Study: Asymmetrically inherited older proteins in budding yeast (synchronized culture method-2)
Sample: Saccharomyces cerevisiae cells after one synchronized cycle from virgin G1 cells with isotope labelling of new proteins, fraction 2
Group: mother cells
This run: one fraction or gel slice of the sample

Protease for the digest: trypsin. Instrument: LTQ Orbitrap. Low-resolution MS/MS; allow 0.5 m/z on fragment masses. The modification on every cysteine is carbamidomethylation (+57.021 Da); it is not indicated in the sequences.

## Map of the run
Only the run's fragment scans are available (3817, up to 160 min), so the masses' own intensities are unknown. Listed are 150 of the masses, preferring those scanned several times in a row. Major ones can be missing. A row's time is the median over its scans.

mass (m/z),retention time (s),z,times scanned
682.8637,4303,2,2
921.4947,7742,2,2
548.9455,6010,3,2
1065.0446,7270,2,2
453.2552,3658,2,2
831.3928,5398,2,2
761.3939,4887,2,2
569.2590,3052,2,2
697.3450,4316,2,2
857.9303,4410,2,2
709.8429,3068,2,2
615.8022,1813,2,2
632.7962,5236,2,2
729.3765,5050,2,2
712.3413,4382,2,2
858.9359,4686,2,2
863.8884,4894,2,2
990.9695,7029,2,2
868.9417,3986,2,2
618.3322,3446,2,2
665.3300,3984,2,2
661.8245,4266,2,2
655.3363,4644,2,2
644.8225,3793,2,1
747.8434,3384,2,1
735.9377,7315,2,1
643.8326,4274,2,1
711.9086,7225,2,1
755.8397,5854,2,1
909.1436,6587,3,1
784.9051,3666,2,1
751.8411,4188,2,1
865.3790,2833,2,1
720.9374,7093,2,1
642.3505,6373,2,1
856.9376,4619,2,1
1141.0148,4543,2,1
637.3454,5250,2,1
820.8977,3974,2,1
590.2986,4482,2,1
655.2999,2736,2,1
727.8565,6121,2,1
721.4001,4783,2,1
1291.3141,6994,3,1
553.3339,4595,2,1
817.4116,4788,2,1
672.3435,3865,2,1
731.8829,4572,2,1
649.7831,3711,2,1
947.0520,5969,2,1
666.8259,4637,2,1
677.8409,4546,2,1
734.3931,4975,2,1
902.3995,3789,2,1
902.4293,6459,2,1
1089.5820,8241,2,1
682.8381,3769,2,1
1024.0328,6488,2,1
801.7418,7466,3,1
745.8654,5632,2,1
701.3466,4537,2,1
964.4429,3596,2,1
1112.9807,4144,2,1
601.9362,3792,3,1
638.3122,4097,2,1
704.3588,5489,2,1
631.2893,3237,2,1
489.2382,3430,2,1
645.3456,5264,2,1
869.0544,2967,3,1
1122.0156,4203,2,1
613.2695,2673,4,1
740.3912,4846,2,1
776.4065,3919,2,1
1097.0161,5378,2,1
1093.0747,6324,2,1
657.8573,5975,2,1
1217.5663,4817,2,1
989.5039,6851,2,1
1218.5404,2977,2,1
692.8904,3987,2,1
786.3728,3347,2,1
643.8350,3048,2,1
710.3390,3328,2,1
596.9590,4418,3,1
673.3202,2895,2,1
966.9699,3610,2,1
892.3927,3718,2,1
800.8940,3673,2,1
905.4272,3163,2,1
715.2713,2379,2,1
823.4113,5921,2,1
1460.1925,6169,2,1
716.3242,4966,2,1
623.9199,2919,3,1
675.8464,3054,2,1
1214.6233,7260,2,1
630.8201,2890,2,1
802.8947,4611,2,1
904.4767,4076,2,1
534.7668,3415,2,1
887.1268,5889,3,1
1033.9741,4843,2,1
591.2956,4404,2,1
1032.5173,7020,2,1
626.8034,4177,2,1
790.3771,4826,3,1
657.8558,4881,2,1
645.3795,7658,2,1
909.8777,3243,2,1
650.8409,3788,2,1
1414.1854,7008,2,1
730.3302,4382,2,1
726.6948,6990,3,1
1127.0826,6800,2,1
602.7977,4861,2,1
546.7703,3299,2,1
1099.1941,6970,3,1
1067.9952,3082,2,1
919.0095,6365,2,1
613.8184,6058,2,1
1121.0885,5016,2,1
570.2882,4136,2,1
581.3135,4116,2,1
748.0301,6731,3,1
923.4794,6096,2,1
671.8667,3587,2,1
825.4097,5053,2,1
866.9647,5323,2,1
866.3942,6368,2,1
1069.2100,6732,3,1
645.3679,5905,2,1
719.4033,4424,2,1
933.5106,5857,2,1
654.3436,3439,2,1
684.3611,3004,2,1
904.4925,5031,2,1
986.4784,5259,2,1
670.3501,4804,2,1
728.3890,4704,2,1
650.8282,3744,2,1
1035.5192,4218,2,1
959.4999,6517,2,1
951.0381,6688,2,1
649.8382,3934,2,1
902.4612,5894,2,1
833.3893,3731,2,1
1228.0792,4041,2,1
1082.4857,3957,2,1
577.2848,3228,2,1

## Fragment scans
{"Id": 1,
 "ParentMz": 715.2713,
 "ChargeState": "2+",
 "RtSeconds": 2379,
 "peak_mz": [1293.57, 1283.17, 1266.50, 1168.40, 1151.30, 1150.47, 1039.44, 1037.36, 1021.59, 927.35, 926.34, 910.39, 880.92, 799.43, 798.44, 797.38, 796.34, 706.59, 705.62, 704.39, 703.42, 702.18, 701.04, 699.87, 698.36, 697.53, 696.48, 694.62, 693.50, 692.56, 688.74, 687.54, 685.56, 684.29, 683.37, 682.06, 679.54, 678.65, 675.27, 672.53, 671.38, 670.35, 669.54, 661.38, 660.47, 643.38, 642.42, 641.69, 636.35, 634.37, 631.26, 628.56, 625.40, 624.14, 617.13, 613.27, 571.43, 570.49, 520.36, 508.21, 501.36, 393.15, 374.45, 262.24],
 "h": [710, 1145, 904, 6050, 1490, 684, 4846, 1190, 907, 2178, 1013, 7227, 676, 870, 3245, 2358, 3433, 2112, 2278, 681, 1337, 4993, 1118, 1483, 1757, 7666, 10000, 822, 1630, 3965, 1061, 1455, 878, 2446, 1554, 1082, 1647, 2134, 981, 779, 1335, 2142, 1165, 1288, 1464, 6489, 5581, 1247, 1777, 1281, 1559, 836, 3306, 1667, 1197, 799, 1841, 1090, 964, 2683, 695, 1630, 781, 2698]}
Match: FNEENCQDMDK - 99%
Source protein: CCA tRNA nucleotidyltransferase, mitochondrial (CCA1, P21269)
Peak labels: 262.24 -> y2 or b2 | 393.15 -> y3 | 508.21 -> y4 | 520.36 -> b4 or y8++ | 634.37 -> b5 | 636.35 -> y5 | 641.69 -> y10++ | 796.34 -> y6 | 910.39 -> y7 | 1037.36 -> b8 | 1039.44 -> y8 | 1168.40 -> y9 or b9 | 1266.50 -> b10-NH3

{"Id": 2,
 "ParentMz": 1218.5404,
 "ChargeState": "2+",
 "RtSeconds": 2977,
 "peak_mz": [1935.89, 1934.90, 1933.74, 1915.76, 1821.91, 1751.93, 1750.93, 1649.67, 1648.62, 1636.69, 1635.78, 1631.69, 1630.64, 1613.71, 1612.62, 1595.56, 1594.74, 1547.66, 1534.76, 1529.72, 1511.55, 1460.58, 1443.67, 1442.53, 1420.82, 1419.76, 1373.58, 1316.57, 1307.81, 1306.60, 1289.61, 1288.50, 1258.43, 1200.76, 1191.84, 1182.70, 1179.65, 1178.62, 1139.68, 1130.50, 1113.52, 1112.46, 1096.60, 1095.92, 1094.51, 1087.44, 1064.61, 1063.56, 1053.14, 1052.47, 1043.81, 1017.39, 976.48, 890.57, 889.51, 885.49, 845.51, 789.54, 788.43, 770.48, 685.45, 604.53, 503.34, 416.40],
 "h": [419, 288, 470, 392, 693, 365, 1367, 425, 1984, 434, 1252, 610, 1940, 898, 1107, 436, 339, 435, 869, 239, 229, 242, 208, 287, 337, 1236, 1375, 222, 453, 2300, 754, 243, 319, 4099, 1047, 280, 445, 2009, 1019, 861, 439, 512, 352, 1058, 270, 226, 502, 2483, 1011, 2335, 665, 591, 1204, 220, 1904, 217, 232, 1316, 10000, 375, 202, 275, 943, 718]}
Match: SASSPANADTDIQDSSTPSTSPSGR - 99%
Source protein: Uncharacterized protein YEL043W (YEL043W, P32618)
Peak labels: 416.40 -> y4 | 503.34 -> y5 | 604.53 -> y6 | 770.48 -> y8-H2O | 788.43 -> y8 | 789.54 -> y8 isotope | 885.49 -> b10-NH3 | 889.51 -> y9 | 890.57 -> y9 isotope | 976.48 -> y10 | 1017.39 -> b11 | 1052.47 -> y21++ | 1063.56 -> y11 | 1064.61 -> y11 isotope | 1095.92 -> y22++ | 1112.46 -> b12-H2O | 1130.50 -> b12 | 1139.68 -> y23++ | 1178.62 -> y12 | 1179.65 -> y12 isotope | 1289.61 -> y13-NH3 | 1306.60 -> y13 | 1373.58 -> b14 | 1419.76 -> y14 | 1420.82 -> y14 isotope | 1442.53 -> b15-H2O | 1460.58 -> b15 | 1529.72 -> b16-H2O | 1534.76 -> y15 | 1547.66 -> b16 | 1630.64 -> b17-H2O | 1635.78 -> y16 | 1636.69 -> y16 isotope | 1648.62 -> b17 | 1649.67 -> b17 isotope | 1750.93 -> y17 | 1751.93 -> y17 isotope | 1821.91 -> y18 | 1915.76 -> b20-H2O | 1933.74 -> b20 | 1934.90 -> b20 isotope | 1935.89 -> y19

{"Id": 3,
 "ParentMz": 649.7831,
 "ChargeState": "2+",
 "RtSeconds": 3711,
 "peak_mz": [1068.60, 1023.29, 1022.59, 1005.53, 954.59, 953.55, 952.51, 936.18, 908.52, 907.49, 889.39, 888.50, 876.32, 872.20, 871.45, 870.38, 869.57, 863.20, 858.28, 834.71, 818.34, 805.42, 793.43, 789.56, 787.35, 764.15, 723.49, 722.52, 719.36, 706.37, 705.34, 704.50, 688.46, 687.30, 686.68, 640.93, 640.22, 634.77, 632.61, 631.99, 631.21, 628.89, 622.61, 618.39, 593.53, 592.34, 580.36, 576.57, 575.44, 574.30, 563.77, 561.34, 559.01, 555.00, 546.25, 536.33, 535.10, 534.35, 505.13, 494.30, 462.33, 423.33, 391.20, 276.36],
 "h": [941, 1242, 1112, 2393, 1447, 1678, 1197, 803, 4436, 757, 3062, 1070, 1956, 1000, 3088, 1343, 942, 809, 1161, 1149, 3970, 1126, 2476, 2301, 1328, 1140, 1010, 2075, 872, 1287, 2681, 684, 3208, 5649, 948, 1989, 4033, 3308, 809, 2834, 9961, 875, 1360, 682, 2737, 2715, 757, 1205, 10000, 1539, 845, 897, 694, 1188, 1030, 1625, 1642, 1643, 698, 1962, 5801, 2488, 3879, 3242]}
Match: GDSMDAEVAFEK - 99%
Source protein: Cysteine--tRNA ligase (YNL247W, P53852)
Peak labels: 276.36 -> y2 | 391.20 -> b4 | 423.33 -> y3 | 494.30 -> y4 | 559.01 -> b6-H2O | 593.53 -> y5 | 640.93 -> prec-H2O++ | 704.50 -> y6-H2O | 722.52 -> y6 | 723.49 -> y6 isotope | 787.35 -> b8-H2O | 793.43 -> y7 | 805.42 -> b8 | 876.32 -> b9 | 908.52 -> y8 | 1005.53 -> b10-H2O | 1023.29 -> b10

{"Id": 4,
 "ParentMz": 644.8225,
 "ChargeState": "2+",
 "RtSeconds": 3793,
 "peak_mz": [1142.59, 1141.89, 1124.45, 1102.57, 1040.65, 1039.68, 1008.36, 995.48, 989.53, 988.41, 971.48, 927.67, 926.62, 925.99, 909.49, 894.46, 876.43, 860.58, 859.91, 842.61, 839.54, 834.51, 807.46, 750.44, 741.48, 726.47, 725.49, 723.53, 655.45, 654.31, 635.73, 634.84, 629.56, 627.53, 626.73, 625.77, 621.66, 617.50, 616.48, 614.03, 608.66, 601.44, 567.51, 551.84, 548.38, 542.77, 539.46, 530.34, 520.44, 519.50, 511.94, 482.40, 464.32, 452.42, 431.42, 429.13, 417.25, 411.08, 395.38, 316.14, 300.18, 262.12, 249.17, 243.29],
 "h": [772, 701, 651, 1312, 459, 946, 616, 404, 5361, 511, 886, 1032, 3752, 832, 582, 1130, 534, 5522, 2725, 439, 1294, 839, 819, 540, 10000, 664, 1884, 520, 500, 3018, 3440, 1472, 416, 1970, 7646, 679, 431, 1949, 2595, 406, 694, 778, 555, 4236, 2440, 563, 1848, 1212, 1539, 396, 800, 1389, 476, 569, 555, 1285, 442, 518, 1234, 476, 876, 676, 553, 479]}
Match: GEIELSDGSTFK(+6.02) - 99%
Source protein: Nucleoporin NUP192 (NUP192, P47054)
Peak labels: 300.18 -> b3 or y2 | 411.08 -> b4-H2O | 429.13 -> b4 | 551.84 -> y10++ | 601.44 -> a6 | 616.48 -> y11++ | 635.73 -> prec-H2O++ | 842.61 -> y8-H2O | 860.58 -> y8 | 971.48 -> b10-H2O or y9-H2O | 989.53 -> y9 | 1102.57 -> y10

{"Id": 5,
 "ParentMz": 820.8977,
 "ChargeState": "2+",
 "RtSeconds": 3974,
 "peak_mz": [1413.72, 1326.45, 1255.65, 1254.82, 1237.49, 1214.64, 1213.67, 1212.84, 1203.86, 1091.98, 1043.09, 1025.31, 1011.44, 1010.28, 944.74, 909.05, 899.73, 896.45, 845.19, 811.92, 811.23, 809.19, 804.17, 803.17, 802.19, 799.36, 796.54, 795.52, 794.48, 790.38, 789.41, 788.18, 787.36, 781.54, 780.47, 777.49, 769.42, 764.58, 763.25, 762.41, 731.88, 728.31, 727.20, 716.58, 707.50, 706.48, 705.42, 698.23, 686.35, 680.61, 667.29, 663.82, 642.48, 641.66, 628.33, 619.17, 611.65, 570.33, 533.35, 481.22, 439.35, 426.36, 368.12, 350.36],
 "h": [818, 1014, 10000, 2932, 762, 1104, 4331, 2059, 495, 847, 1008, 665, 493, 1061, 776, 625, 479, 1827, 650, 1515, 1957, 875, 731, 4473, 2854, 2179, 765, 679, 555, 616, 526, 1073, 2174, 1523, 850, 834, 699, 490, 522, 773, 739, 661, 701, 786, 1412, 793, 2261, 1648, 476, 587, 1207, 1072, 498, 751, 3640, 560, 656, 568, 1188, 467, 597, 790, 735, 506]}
Match: INSAPDFTQEDELR(+6.02) - 99%
Source protein: ISWI chromatin-remodeling complex ATPase ISW2 (ISW2, Q08773)
Peak labels: 368.12 -> b4-H2O | 570.33 -> a6 | 628.33 -> y10++ | 663.82 -> y11++ | 667.29 -> y5 | 707.50 -> y12++ | 727.20 -> b7-H2O | 764.58 -> y13++ | 777.49 -> y6-H2O | 795.52 -> y6 | 811.92 -> prec-H2O++ | 896.45 -> y7 | 1025.31 -> y8-H2O | 1237.49 -> y10-H2O | 1255.65 -> y10 | 1326.45 -> y11 | 1413.72 -> y12

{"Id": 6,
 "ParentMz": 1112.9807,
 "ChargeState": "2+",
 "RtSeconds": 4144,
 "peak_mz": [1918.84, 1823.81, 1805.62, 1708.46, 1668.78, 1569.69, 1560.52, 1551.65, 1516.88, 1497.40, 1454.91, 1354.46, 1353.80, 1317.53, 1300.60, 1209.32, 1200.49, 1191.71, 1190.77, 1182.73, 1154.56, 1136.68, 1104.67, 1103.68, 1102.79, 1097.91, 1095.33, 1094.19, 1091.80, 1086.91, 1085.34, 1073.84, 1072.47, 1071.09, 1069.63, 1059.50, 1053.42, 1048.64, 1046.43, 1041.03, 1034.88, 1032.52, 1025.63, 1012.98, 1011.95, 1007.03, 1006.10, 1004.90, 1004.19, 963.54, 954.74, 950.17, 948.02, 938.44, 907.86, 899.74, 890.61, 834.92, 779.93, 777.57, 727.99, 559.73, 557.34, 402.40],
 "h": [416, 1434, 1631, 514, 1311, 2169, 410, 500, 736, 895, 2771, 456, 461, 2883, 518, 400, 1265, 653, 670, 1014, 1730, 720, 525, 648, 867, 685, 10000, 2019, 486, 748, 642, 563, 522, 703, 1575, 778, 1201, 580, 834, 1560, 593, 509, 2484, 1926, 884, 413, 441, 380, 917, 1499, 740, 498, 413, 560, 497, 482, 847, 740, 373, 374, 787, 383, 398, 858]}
Match: EAVGAEVDHYESCNFDINR - 99%
Source protein: Carboxypeptidase Y (PRC1, P00729)
Peak labels: 402.40 -> y3 | 557.34 -> b6 | 727.99 -> y11++ | 834.92 -> y13++ | 890.61 -> b9-H2O or y14-H2O++ | 899.74 -> y14++ | 938.44 -> y7 | 963.54 -> y16++ | 1004.19 -> y17-H2O++ | 1012.98 -> y17++ | 1025.63 -> y8 | 1048.64 -> y18++ | 1053.42 -> b10-H2O | 1136.68 -> y9-H2O | 1154.56 -> y9 | 1182.73 -> b11-H2O | 1200.49 -> b11 | 1300.60 -> y10-NH3 | 1317.53 -> y10 | 1454.91 -> y11 | 1551.65 -> y12-H2O | 1569.69 -> y12 | 1668.78 -> y13 | 1805.62 -> b16-H2O | 1823.81 -> b16 | 1918.84 -> b17-H2O

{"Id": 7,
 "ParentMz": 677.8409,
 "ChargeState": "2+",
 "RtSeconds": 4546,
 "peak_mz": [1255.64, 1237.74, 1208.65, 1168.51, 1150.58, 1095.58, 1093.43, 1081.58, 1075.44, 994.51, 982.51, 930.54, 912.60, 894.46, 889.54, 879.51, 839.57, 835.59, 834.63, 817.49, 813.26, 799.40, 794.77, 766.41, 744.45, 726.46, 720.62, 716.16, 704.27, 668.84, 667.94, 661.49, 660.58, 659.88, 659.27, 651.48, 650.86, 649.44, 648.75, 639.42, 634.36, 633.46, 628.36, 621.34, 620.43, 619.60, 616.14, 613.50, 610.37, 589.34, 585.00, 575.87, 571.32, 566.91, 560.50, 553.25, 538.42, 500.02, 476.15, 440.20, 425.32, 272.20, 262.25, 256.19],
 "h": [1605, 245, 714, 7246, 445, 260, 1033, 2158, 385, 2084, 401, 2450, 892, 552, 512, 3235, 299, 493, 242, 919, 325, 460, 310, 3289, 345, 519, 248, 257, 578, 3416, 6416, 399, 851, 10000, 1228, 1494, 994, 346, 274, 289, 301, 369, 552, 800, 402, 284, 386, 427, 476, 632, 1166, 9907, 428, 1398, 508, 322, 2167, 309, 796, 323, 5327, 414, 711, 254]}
Match: VSSSDLDLLYDK - 99%
Source protein: MYG1 protein YER156C (YER156C, P40093)
Peak labels: 256.19 -> b3-H2O | 262.25 -> y2 | 425.32 -> y3 | 476.15 -> b5 | 538.42 -> y4 | 571.32 -> b6-H2O | 575.87 -> y10-H2O++ | 585.00 -> y10++ | 589.34 -> b6 | 628.36 -> y11++ | 633.46 -> y5-H2O | 651.48 -> y5 | 704.27 -> b7 | 766.41 -> y6 | 799.40 -> b8-H2O | 817.49 -> b8 | 879.51 -> y7 | 912.60 -> b9-H2O | 930.54 -> b9 | 994.51 -> y8 | 1075.44 -> b10-H2O | 1081.58 -> y9 | 1093.43 -> b10 | 1150.58 -> y10-H2O | 1168.51 -> y10 | 1208.65 -> b11 | 1237.74 -> y11-H2O | 1255.64 -> y11

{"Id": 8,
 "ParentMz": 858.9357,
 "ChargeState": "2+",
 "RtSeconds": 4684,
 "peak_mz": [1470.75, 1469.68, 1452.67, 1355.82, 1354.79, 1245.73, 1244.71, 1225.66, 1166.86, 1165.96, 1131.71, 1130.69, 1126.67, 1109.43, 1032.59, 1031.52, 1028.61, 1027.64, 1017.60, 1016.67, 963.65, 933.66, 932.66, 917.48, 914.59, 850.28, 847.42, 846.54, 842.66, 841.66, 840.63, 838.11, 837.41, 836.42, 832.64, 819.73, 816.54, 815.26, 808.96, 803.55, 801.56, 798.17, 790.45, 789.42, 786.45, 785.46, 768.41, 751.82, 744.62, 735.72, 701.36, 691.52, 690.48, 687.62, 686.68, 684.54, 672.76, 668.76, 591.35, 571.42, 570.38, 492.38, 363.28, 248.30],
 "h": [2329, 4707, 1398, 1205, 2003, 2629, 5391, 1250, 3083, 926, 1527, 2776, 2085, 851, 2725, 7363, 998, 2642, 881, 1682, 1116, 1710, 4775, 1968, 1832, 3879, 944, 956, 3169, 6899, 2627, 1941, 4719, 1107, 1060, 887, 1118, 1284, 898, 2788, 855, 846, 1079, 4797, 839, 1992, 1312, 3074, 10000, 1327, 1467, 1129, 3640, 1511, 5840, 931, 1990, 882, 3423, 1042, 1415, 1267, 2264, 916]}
Match: NDDKNVVEIVVEDTK - 99%
Source protein: Dihydrolipoyl dehydrogenase, mitochondrial (LPD1, P09624)
Peak labels: 248.30 -> y2 | 363.28 -> y3 | 492.38 -> y4 | 570.38 -> b5-NH3 | 591.35 -> y5 | 690.48 -> y6 | 691.52 -> y6 isotope | 744.62 -> y13++ | 768.41 -> b7-NH3 | 785.46 -> b7 | 786.45 -> b7 isotope | 803.55 -> y7 | 850.28 -> prec-H2O++ | 914.59 -> b8 or y8-H2O | 932.66 -> y8 | 933.66 -> y8 isotope | 1027.64 -> b9 | 1028.61 -> b9 isotope | 1031.52 -> y9 | 1032.59 -> y9 isotope | 1126.67 -> b10 | 1130.69 -> y10 | 1131.71 -> y10 isotope | 1225.66 -> b11 | 1244.71 -> y11 | 1245.73 -> y11 isotope | 1354.79 -> b12 | 1469.68 -> b13 | 1470.75 -> b13 isotope

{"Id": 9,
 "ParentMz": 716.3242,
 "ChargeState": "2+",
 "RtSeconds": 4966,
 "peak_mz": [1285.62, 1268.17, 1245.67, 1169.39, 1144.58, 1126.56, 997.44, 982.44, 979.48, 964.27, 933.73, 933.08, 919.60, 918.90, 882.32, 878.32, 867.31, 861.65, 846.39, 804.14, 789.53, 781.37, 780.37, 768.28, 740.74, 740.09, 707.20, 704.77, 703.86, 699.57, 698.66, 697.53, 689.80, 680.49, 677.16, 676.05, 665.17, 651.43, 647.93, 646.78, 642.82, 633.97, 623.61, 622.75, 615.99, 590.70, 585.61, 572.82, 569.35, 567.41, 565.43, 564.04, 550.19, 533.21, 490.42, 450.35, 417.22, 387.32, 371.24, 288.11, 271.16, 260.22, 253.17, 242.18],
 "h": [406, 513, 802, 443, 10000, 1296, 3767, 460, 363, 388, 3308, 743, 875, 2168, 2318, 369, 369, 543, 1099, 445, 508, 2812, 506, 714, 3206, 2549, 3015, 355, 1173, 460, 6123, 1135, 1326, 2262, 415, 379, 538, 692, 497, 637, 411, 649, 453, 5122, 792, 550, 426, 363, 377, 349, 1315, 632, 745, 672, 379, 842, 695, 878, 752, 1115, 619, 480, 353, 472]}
Match: WTFDTTDDGFVK - 99%
Source protein: U3 small nucleolar RNA-associated protein 21 (UTP21, Q06078)
Peak labels: 260.22 -> a2 | 288.11 -> b2 | 417.22 -> b3-H2O | 450.35 -> y4 | 550.19 -> b4 | 565.43 -> y5 | 572.82 -> y10++ | 651.43 -> b5 | 680.49 -> y6 | 707.20 -> prec-H2O++ | 781.37 -> y7 | 867.31 -> b7 | 882.32 -> y8 | 979.48 -> y9-H2O | 982.44 -> b8 | 997.44 -> y9 | 1126.56 -> y10-H2O | 1144.58 -> y10 | 1245.67 -> y11 | 1285.62 -> b11

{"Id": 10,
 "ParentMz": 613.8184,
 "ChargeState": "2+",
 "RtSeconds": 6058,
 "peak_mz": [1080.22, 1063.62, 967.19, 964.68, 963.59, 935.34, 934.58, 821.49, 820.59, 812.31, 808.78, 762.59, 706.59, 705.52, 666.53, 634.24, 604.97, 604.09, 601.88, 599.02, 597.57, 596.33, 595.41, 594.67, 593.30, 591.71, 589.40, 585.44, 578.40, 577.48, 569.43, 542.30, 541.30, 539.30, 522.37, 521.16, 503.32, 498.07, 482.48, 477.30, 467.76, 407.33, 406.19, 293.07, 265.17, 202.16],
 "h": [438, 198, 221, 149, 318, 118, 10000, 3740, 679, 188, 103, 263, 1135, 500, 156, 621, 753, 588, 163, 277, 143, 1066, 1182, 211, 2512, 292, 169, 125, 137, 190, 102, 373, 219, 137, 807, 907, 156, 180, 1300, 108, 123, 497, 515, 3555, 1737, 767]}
Match: YEIDIADFIK - 99%
Source protein: Cytosolic neutral trehalase (NTH1, P32356)
Peak labels: 265.17 -> a2 | 293.07 -> b2 | 406.19 -> b3 | 521.16 -> b4 | 593.30 -> y5 | 604.97 -> prec-H2O++ | 634.24 -> b5 | 705.52 -> b6 | 706.59 -> y6 | 820.59 -> b7 | 821.49 -> y7 | 934.58 -> y8

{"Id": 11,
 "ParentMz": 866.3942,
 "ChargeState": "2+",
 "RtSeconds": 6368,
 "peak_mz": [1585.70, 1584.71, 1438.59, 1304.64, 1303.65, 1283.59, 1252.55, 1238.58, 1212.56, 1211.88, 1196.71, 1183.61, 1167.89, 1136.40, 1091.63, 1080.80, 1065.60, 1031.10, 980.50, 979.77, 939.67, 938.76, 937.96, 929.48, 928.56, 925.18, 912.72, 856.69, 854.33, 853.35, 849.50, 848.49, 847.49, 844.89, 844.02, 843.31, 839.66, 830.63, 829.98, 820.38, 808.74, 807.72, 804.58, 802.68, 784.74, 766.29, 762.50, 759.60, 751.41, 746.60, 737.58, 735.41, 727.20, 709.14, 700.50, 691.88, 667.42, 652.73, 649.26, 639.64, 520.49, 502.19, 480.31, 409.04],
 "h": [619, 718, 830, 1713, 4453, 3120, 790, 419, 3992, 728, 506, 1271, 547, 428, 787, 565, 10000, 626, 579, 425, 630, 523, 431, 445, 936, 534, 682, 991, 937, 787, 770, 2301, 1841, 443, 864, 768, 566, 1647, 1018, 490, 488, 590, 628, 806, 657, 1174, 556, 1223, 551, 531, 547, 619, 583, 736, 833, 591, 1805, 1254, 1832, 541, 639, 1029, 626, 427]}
Match: DFSVAFPDNCVWFK - 99%
Source protein: Nucleolar pre-ribosomal-associated protein 1 (URB1, P34241)
Peak labels: 480.31 -> y3 | 502.19 -> b5-H2O | 649.26 -> b6-H2O | 667.42 -> b6 | 691.88 -> y11++ | 735.41 -> y12++ | 853.35 -> y6 | 1065.60 -> y8 | 1136.40 -> b10-NH3 | 1212.56 -> y9 | 1252.55 -> b11 | 1283.59 -> y10 | 1438.59 -> b12 | 1585.70 -> b13

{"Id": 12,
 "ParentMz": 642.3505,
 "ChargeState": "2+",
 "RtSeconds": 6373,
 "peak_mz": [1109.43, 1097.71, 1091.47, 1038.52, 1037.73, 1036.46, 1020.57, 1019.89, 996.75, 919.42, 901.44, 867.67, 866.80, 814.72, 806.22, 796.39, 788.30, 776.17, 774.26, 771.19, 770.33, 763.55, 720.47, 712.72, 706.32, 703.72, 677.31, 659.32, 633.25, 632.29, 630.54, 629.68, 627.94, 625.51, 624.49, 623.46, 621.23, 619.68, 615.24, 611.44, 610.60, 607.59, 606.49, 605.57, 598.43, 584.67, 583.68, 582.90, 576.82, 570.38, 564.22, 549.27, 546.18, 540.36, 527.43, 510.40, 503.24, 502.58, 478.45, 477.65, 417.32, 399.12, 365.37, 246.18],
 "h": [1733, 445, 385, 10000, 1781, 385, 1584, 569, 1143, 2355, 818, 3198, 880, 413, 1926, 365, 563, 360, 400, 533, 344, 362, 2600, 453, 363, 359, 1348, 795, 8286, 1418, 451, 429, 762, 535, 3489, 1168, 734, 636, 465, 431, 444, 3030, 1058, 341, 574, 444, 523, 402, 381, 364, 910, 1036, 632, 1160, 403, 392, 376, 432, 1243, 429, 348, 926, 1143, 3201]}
Match: DATEFIEILAR(+6.02) - 99%
Source protein: Nucleolar GTP-binding protein 2 (NOG2, P53742)
Peak labels: 365.37 -> y3 | 399.12 -> b4-H2O | 417.32 -> b4 | 478.45 -> y4 | 540.36 -> y9-H2O++ | 546.18 -> b5-H2O | 549.27 -> y9++ | 564.22 -> b5 | 607.59 -> y5 | 633.25 -> prec-H2O++ | 659.32 -> b6-H2O | 677.31 -> b6 | 720.47 -> y6 | 788.30 -> b7-H2O | 806.22 -> b7 | 867.67 -> y7 | 901.44 -> b8-H2O | 919.42 -> b8 | 996.75 -> y8 | 1097.71 -> y9

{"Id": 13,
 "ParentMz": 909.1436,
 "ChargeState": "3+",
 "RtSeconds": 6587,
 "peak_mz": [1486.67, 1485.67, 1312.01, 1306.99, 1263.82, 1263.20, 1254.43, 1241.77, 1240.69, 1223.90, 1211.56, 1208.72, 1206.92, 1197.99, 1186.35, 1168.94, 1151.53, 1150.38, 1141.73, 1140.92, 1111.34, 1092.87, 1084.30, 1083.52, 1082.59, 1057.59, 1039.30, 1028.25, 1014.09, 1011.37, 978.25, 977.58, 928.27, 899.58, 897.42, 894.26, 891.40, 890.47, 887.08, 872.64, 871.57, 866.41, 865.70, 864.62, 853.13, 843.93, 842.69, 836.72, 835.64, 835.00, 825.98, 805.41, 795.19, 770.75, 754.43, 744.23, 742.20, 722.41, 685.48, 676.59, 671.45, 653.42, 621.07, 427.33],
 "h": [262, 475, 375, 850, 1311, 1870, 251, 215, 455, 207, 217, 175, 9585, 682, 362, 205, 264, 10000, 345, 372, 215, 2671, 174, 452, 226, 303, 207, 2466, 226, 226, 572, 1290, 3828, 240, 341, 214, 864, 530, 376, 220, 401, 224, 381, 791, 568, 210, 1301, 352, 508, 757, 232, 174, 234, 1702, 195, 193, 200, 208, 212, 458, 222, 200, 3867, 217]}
Match: LSIIDETVWEGIEPPSKDVLDELK - 99%
Source protein: Eukaryotic translation initiation factor 2 subunit alpha (SUI2, P20459)
Peak labels: 427.33 -> b4 | 621.07 -> y11++ | 653.42 -> b6-H2O | 671.45 -> b6 | 685.48 -> y12++ | 770.75 -> y14++ | 835.00 -> y15++ | 842.69 -> y22+++ | 871.57 -> b8 | 872.64 -> b8 isotope | 928.27 -> y16++ | 977.58 -> y17++ | 1028.25 -> y18++ | 1057.59 -> b9 | 1092.87 -> y19++ | 1150.38 -> y20++ | 1206.92 -> y21++ | 1240.69 -> y11 | 1241.77 -> y11 isotope | 1263.20 -> y22++ | 1306.99 -> y23++ | 1485.67 -> b13 | 1486.67 -> b13 isotope

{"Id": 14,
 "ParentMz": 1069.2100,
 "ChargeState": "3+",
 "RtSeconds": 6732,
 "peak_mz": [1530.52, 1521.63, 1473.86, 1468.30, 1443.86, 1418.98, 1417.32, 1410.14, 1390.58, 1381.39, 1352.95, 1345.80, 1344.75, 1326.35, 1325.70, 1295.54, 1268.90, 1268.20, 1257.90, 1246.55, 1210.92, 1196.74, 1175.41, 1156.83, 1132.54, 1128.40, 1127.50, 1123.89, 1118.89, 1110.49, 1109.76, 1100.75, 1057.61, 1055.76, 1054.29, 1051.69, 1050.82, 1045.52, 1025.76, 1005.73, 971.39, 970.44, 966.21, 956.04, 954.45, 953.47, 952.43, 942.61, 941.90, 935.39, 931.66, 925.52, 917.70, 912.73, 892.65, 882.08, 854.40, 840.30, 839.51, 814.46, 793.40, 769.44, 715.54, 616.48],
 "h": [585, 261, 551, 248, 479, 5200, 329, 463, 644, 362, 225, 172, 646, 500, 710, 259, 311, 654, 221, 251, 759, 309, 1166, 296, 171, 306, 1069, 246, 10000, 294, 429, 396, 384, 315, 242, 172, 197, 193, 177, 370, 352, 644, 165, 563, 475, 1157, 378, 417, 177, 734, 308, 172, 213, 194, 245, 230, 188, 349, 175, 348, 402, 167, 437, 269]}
Match: VGNVGEDDAIPEVSHAGDVSTTLQVVNELLK - 99%
Source protein: Elongation factor 3A (YEF3, P16521)
Peak labels: 616.48 -> y5 | 715.54 -> y6 | 814.46 -> y7 | 882.08 -> b18++ | 942.61 -> y8 | 952.43 -> b10-H2O | 953.47 -> b10-NH3 | 954.45 -> b10-NH3 isotope | 956.04 -> y18++ | 970.44 -> b10 | 971.39 -> b10 isotope | 1005.73 -> y19++ | 1055.76 -> y9 | 1118.89 -> y21++ | 1156.83 -> y10 | 1175.41 -> y22++ | 1257.90 -> y11 | 1268.20 -> y24++ | 1325.70 -> y25++ | 1344.75 -> y12 | 1345.80 -> y12 isotope | 1417.32 -> b28++ | 1418.98 -> y27++ | 1443.86 -> y13 | 1468.30 -> y28++ | 1473.86 -> b29++

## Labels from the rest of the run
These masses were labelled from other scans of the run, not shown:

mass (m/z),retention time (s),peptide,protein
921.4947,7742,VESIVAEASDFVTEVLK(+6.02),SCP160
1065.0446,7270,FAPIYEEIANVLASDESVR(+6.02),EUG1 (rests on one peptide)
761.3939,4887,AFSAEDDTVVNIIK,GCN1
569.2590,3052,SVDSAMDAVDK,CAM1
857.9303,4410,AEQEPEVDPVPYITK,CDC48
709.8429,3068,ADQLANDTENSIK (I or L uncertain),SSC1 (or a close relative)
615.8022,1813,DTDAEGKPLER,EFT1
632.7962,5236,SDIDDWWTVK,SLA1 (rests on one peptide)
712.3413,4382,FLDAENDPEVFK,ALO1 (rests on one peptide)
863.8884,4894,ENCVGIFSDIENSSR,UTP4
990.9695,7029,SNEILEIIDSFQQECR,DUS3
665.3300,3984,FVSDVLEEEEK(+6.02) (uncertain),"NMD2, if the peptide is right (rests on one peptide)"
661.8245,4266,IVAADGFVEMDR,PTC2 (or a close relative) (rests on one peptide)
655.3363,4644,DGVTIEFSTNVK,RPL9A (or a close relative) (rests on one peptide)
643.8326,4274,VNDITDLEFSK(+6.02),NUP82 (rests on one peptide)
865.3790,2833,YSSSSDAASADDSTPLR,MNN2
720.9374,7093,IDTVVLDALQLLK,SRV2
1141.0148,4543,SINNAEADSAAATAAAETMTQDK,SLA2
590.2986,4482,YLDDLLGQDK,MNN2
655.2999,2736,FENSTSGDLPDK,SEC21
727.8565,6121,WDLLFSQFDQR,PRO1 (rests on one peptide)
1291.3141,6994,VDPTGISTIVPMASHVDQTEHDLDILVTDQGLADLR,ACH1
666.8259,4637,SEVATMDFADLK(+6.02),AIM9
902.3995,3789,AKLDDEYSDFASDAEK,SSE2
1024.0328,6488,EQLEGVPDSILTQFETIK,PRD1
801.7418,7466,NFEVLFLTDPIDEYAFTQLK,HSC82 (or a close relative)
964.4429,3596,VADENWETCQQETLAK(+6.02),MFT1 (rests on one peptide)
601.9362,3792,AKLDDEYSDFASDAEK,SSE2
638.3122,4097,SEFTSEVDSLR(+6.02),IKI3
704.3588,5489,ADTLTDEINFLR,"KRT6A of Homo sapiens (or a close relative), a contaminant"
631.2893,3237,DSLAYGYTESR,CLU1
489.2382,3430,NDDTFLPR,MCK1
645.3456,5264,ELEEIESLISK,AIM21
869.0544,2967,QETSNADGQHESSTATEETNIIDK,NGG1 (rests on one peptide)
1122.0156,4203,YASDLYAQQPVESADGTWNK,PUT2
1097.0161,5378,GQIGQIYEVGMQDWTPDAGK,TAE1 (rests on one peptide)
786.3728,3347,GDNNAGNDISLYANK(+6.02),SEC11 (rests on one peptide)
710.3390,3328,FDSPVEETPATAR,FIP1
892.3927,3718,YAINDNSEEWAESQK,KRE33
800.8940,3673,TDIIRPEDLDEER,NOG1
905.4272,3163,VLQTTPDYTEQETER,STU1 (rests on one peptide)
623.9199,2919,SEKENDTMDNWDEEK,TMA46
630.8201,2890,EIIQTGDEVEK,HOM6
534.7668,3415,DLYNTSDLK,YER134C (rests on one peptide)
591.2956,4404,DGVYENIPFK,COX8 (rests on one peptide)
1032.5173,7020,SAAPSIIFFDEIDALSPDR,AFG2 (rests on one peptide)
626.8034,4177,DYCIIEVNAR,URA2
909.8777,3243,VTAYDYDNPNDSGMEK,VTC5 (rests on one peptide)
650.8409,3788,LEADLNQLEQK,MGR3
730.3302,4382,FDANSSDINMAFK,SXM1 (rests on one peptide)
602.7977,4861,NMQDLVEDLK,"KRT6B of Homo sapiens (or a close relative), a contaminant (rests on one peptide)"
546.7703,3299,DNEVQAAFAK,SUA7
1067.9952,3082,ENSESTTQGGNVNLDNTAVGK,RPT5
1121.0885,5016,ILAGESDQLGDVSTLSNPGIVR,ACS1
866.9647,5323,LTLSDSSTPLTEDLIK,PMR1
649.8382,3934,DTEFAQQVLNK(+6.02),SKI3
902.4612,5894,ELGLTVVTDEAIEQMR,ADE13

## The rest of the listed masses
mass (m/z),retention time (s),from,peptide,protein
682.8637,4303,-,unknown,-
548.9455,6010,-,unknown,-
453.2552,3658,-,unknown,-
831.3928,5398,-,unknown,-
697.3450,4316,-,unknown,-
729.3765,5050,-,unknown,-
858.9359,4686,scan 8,NDDKNVVEIVVEDTK,LPD1
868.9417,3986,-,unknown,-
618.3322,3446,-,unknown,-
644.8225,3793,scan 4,GEIELSDGSTFK(+6.02),NUP192
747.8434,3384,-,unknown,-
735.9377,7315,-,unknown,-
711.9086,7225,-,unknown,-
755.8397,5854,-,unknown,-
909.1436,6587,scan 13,LSIIDETVWEGIEPPSKDVLDELK,SUI2
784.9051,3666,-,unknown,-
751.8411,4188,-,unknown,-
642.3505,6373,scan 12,DATEFIEILAR(+6.02),NOG2
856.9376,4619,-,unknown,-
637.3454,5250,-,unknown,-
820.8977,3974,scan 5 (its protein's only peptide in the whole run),INSAPDFTQEDELR(+6.02),ISW2 (rests on one peptide)
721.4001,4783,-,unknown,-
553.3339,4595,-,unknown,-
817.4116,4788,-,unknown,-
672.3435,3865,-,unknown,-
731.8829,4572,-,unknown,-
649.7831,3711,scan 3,GDSMDAEVAFEK,YNL247W
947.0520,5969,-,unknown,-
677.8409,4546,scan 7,VSSSDLDLLYDK,YER156C
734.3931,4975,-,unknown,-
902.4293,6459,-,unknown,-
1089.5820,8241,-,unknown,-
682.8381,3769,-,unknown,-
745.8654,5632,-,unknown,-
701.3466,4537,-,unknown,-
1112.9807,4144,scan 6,EAVGAEVDHYESCNFDINR,PRC1
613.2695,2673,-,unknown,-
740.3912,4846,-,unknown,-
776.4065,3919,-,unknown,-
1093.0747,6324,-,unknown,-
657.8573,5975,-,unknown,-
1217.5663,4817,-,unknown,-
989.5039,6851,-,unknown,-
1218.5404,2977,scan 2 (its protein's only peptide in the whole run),SASSPANADTDIQDSSTPSTSPSGR,YEL043W (rests on one peptide)
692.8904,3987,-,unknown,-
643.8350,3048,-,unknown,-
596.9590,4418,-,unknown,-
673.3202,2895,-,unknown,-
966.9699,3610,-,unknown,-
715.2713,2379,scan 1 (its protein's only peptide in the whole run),FNEENCQDMDK,CCA1 (rests on one peptide)
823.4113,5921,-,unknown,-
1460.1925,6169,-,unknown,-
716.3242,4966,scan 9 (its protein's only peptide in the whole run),WTFDTTDDGFVK,UTP21 (rests on one peptide)
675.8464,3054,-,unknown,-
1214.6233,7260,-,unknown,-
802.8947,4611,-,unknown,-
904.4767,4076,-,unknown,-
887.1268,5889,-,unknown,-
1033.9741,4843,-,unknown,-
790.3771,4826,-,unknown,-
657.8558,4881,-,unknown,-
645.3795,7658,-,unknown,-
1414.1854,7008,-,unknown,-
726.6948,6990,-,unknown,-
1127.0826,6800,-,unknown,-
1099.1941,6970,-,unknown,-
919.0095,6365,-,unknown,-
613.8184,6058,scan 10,YEIDIADFIK,NTH1
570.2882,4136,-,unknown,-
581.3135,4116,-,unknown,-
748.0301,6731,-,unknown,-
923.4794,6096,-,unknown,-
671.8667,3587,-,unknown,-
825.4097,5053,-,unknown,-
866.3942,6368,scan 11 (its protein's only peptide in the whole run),DFSVAFPDNCVWFK,URB1 (rests on one peptide)
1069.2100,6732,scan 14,VGNVGEDDAIPEVSHAGDVSTTLQVVNELLK,YEF3
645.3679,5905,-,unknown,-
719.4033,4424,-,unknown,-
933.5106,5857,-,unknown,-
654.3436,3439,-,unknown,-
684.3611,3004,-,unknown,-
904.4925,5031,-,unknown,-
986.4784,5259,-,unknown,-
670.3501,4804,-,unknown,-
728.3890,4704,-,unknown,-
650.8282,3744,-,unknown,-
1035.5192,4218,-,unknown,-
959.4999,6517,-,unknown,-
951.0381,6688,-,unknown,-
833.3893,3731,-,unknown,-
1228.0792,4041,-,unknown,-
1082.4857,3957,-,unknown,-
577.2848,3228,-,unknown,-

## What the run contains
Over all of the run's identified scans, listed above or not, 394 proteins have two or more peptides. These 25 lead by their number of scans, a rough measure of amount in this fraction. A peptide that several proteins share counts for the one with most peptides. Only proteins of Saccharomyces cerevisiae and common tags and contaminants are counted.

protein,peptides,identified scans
"Large ribosomal subunit protein uL3 (RPL3, P14126)",2,63
"Pyruvate decarboxylase isozyme 1 (PDC1, P06169)",3,36
"Elongation factor 2 (EFT1, P32324)",10,33
"Peroxiredoxin AHP1 (AHP1, P38013)",3,24
"Glyceraldehyde-3-phosphate dehydrogenase 3 (TDH3, P00359)",2,23
"Enolase 2 (ENO2, P00925) (or a close relative)",4,22
"Heat shock protein SSA1 (SSA1, P10591)",8,18
"Ribosome-associated molecular chaperone SSB2 (SSB2, P40150) (or a close relative)",10,17
"Pyruvate kinase 1 (CDC19, P00549)",4,15
"Keratin, type I cytoskeletal 10 (KRT10, P13645, Homo sapiens), a common contaminant",6,13
"Phosphoglycerate mutase 1 (GPM1, P00950)",3,12
"eIF-2-alpha kinase activator GCN1 (GCN1, P33892)",10,11
"Multifunctional protein URA2 (URA2, P07259)",10,11
"Fatty acid synthase subunit beta (FAS1, P07149)",7,11
"Keratin, type II cytoskeletal 1 (KRT1, P04264, Homo sapiens), a common contaminant",6,11
"Acetyl-CoA carboxylase (ACC1, Q00955)",9,10
"Protein SCP160 (SCP160, P06105)",8,10
"ATP-dependent molecular chaperone HSC82 (HSC82, P15108)",7,10
"Elongation factor 3A (YEF3, P16521)",5,9
"Eukaryotic translation initiation factor 4B (TIF3, P34167)",5,9
"ATP-dependent 6-phosphofructokinase subunit alpha (PFK1, P16861)",5,9
"Plasma membrane ATPase 1 (PMA1, P05030)",4,9
"Heat shock protein SSA2 (SSA2, P10592)",4,9
"Small ribosomal subunit protein uS3 (RPS3, P05750)",2,9
"rRNA biogenesis protein RRP5 (RRP5, Q05022)",8,8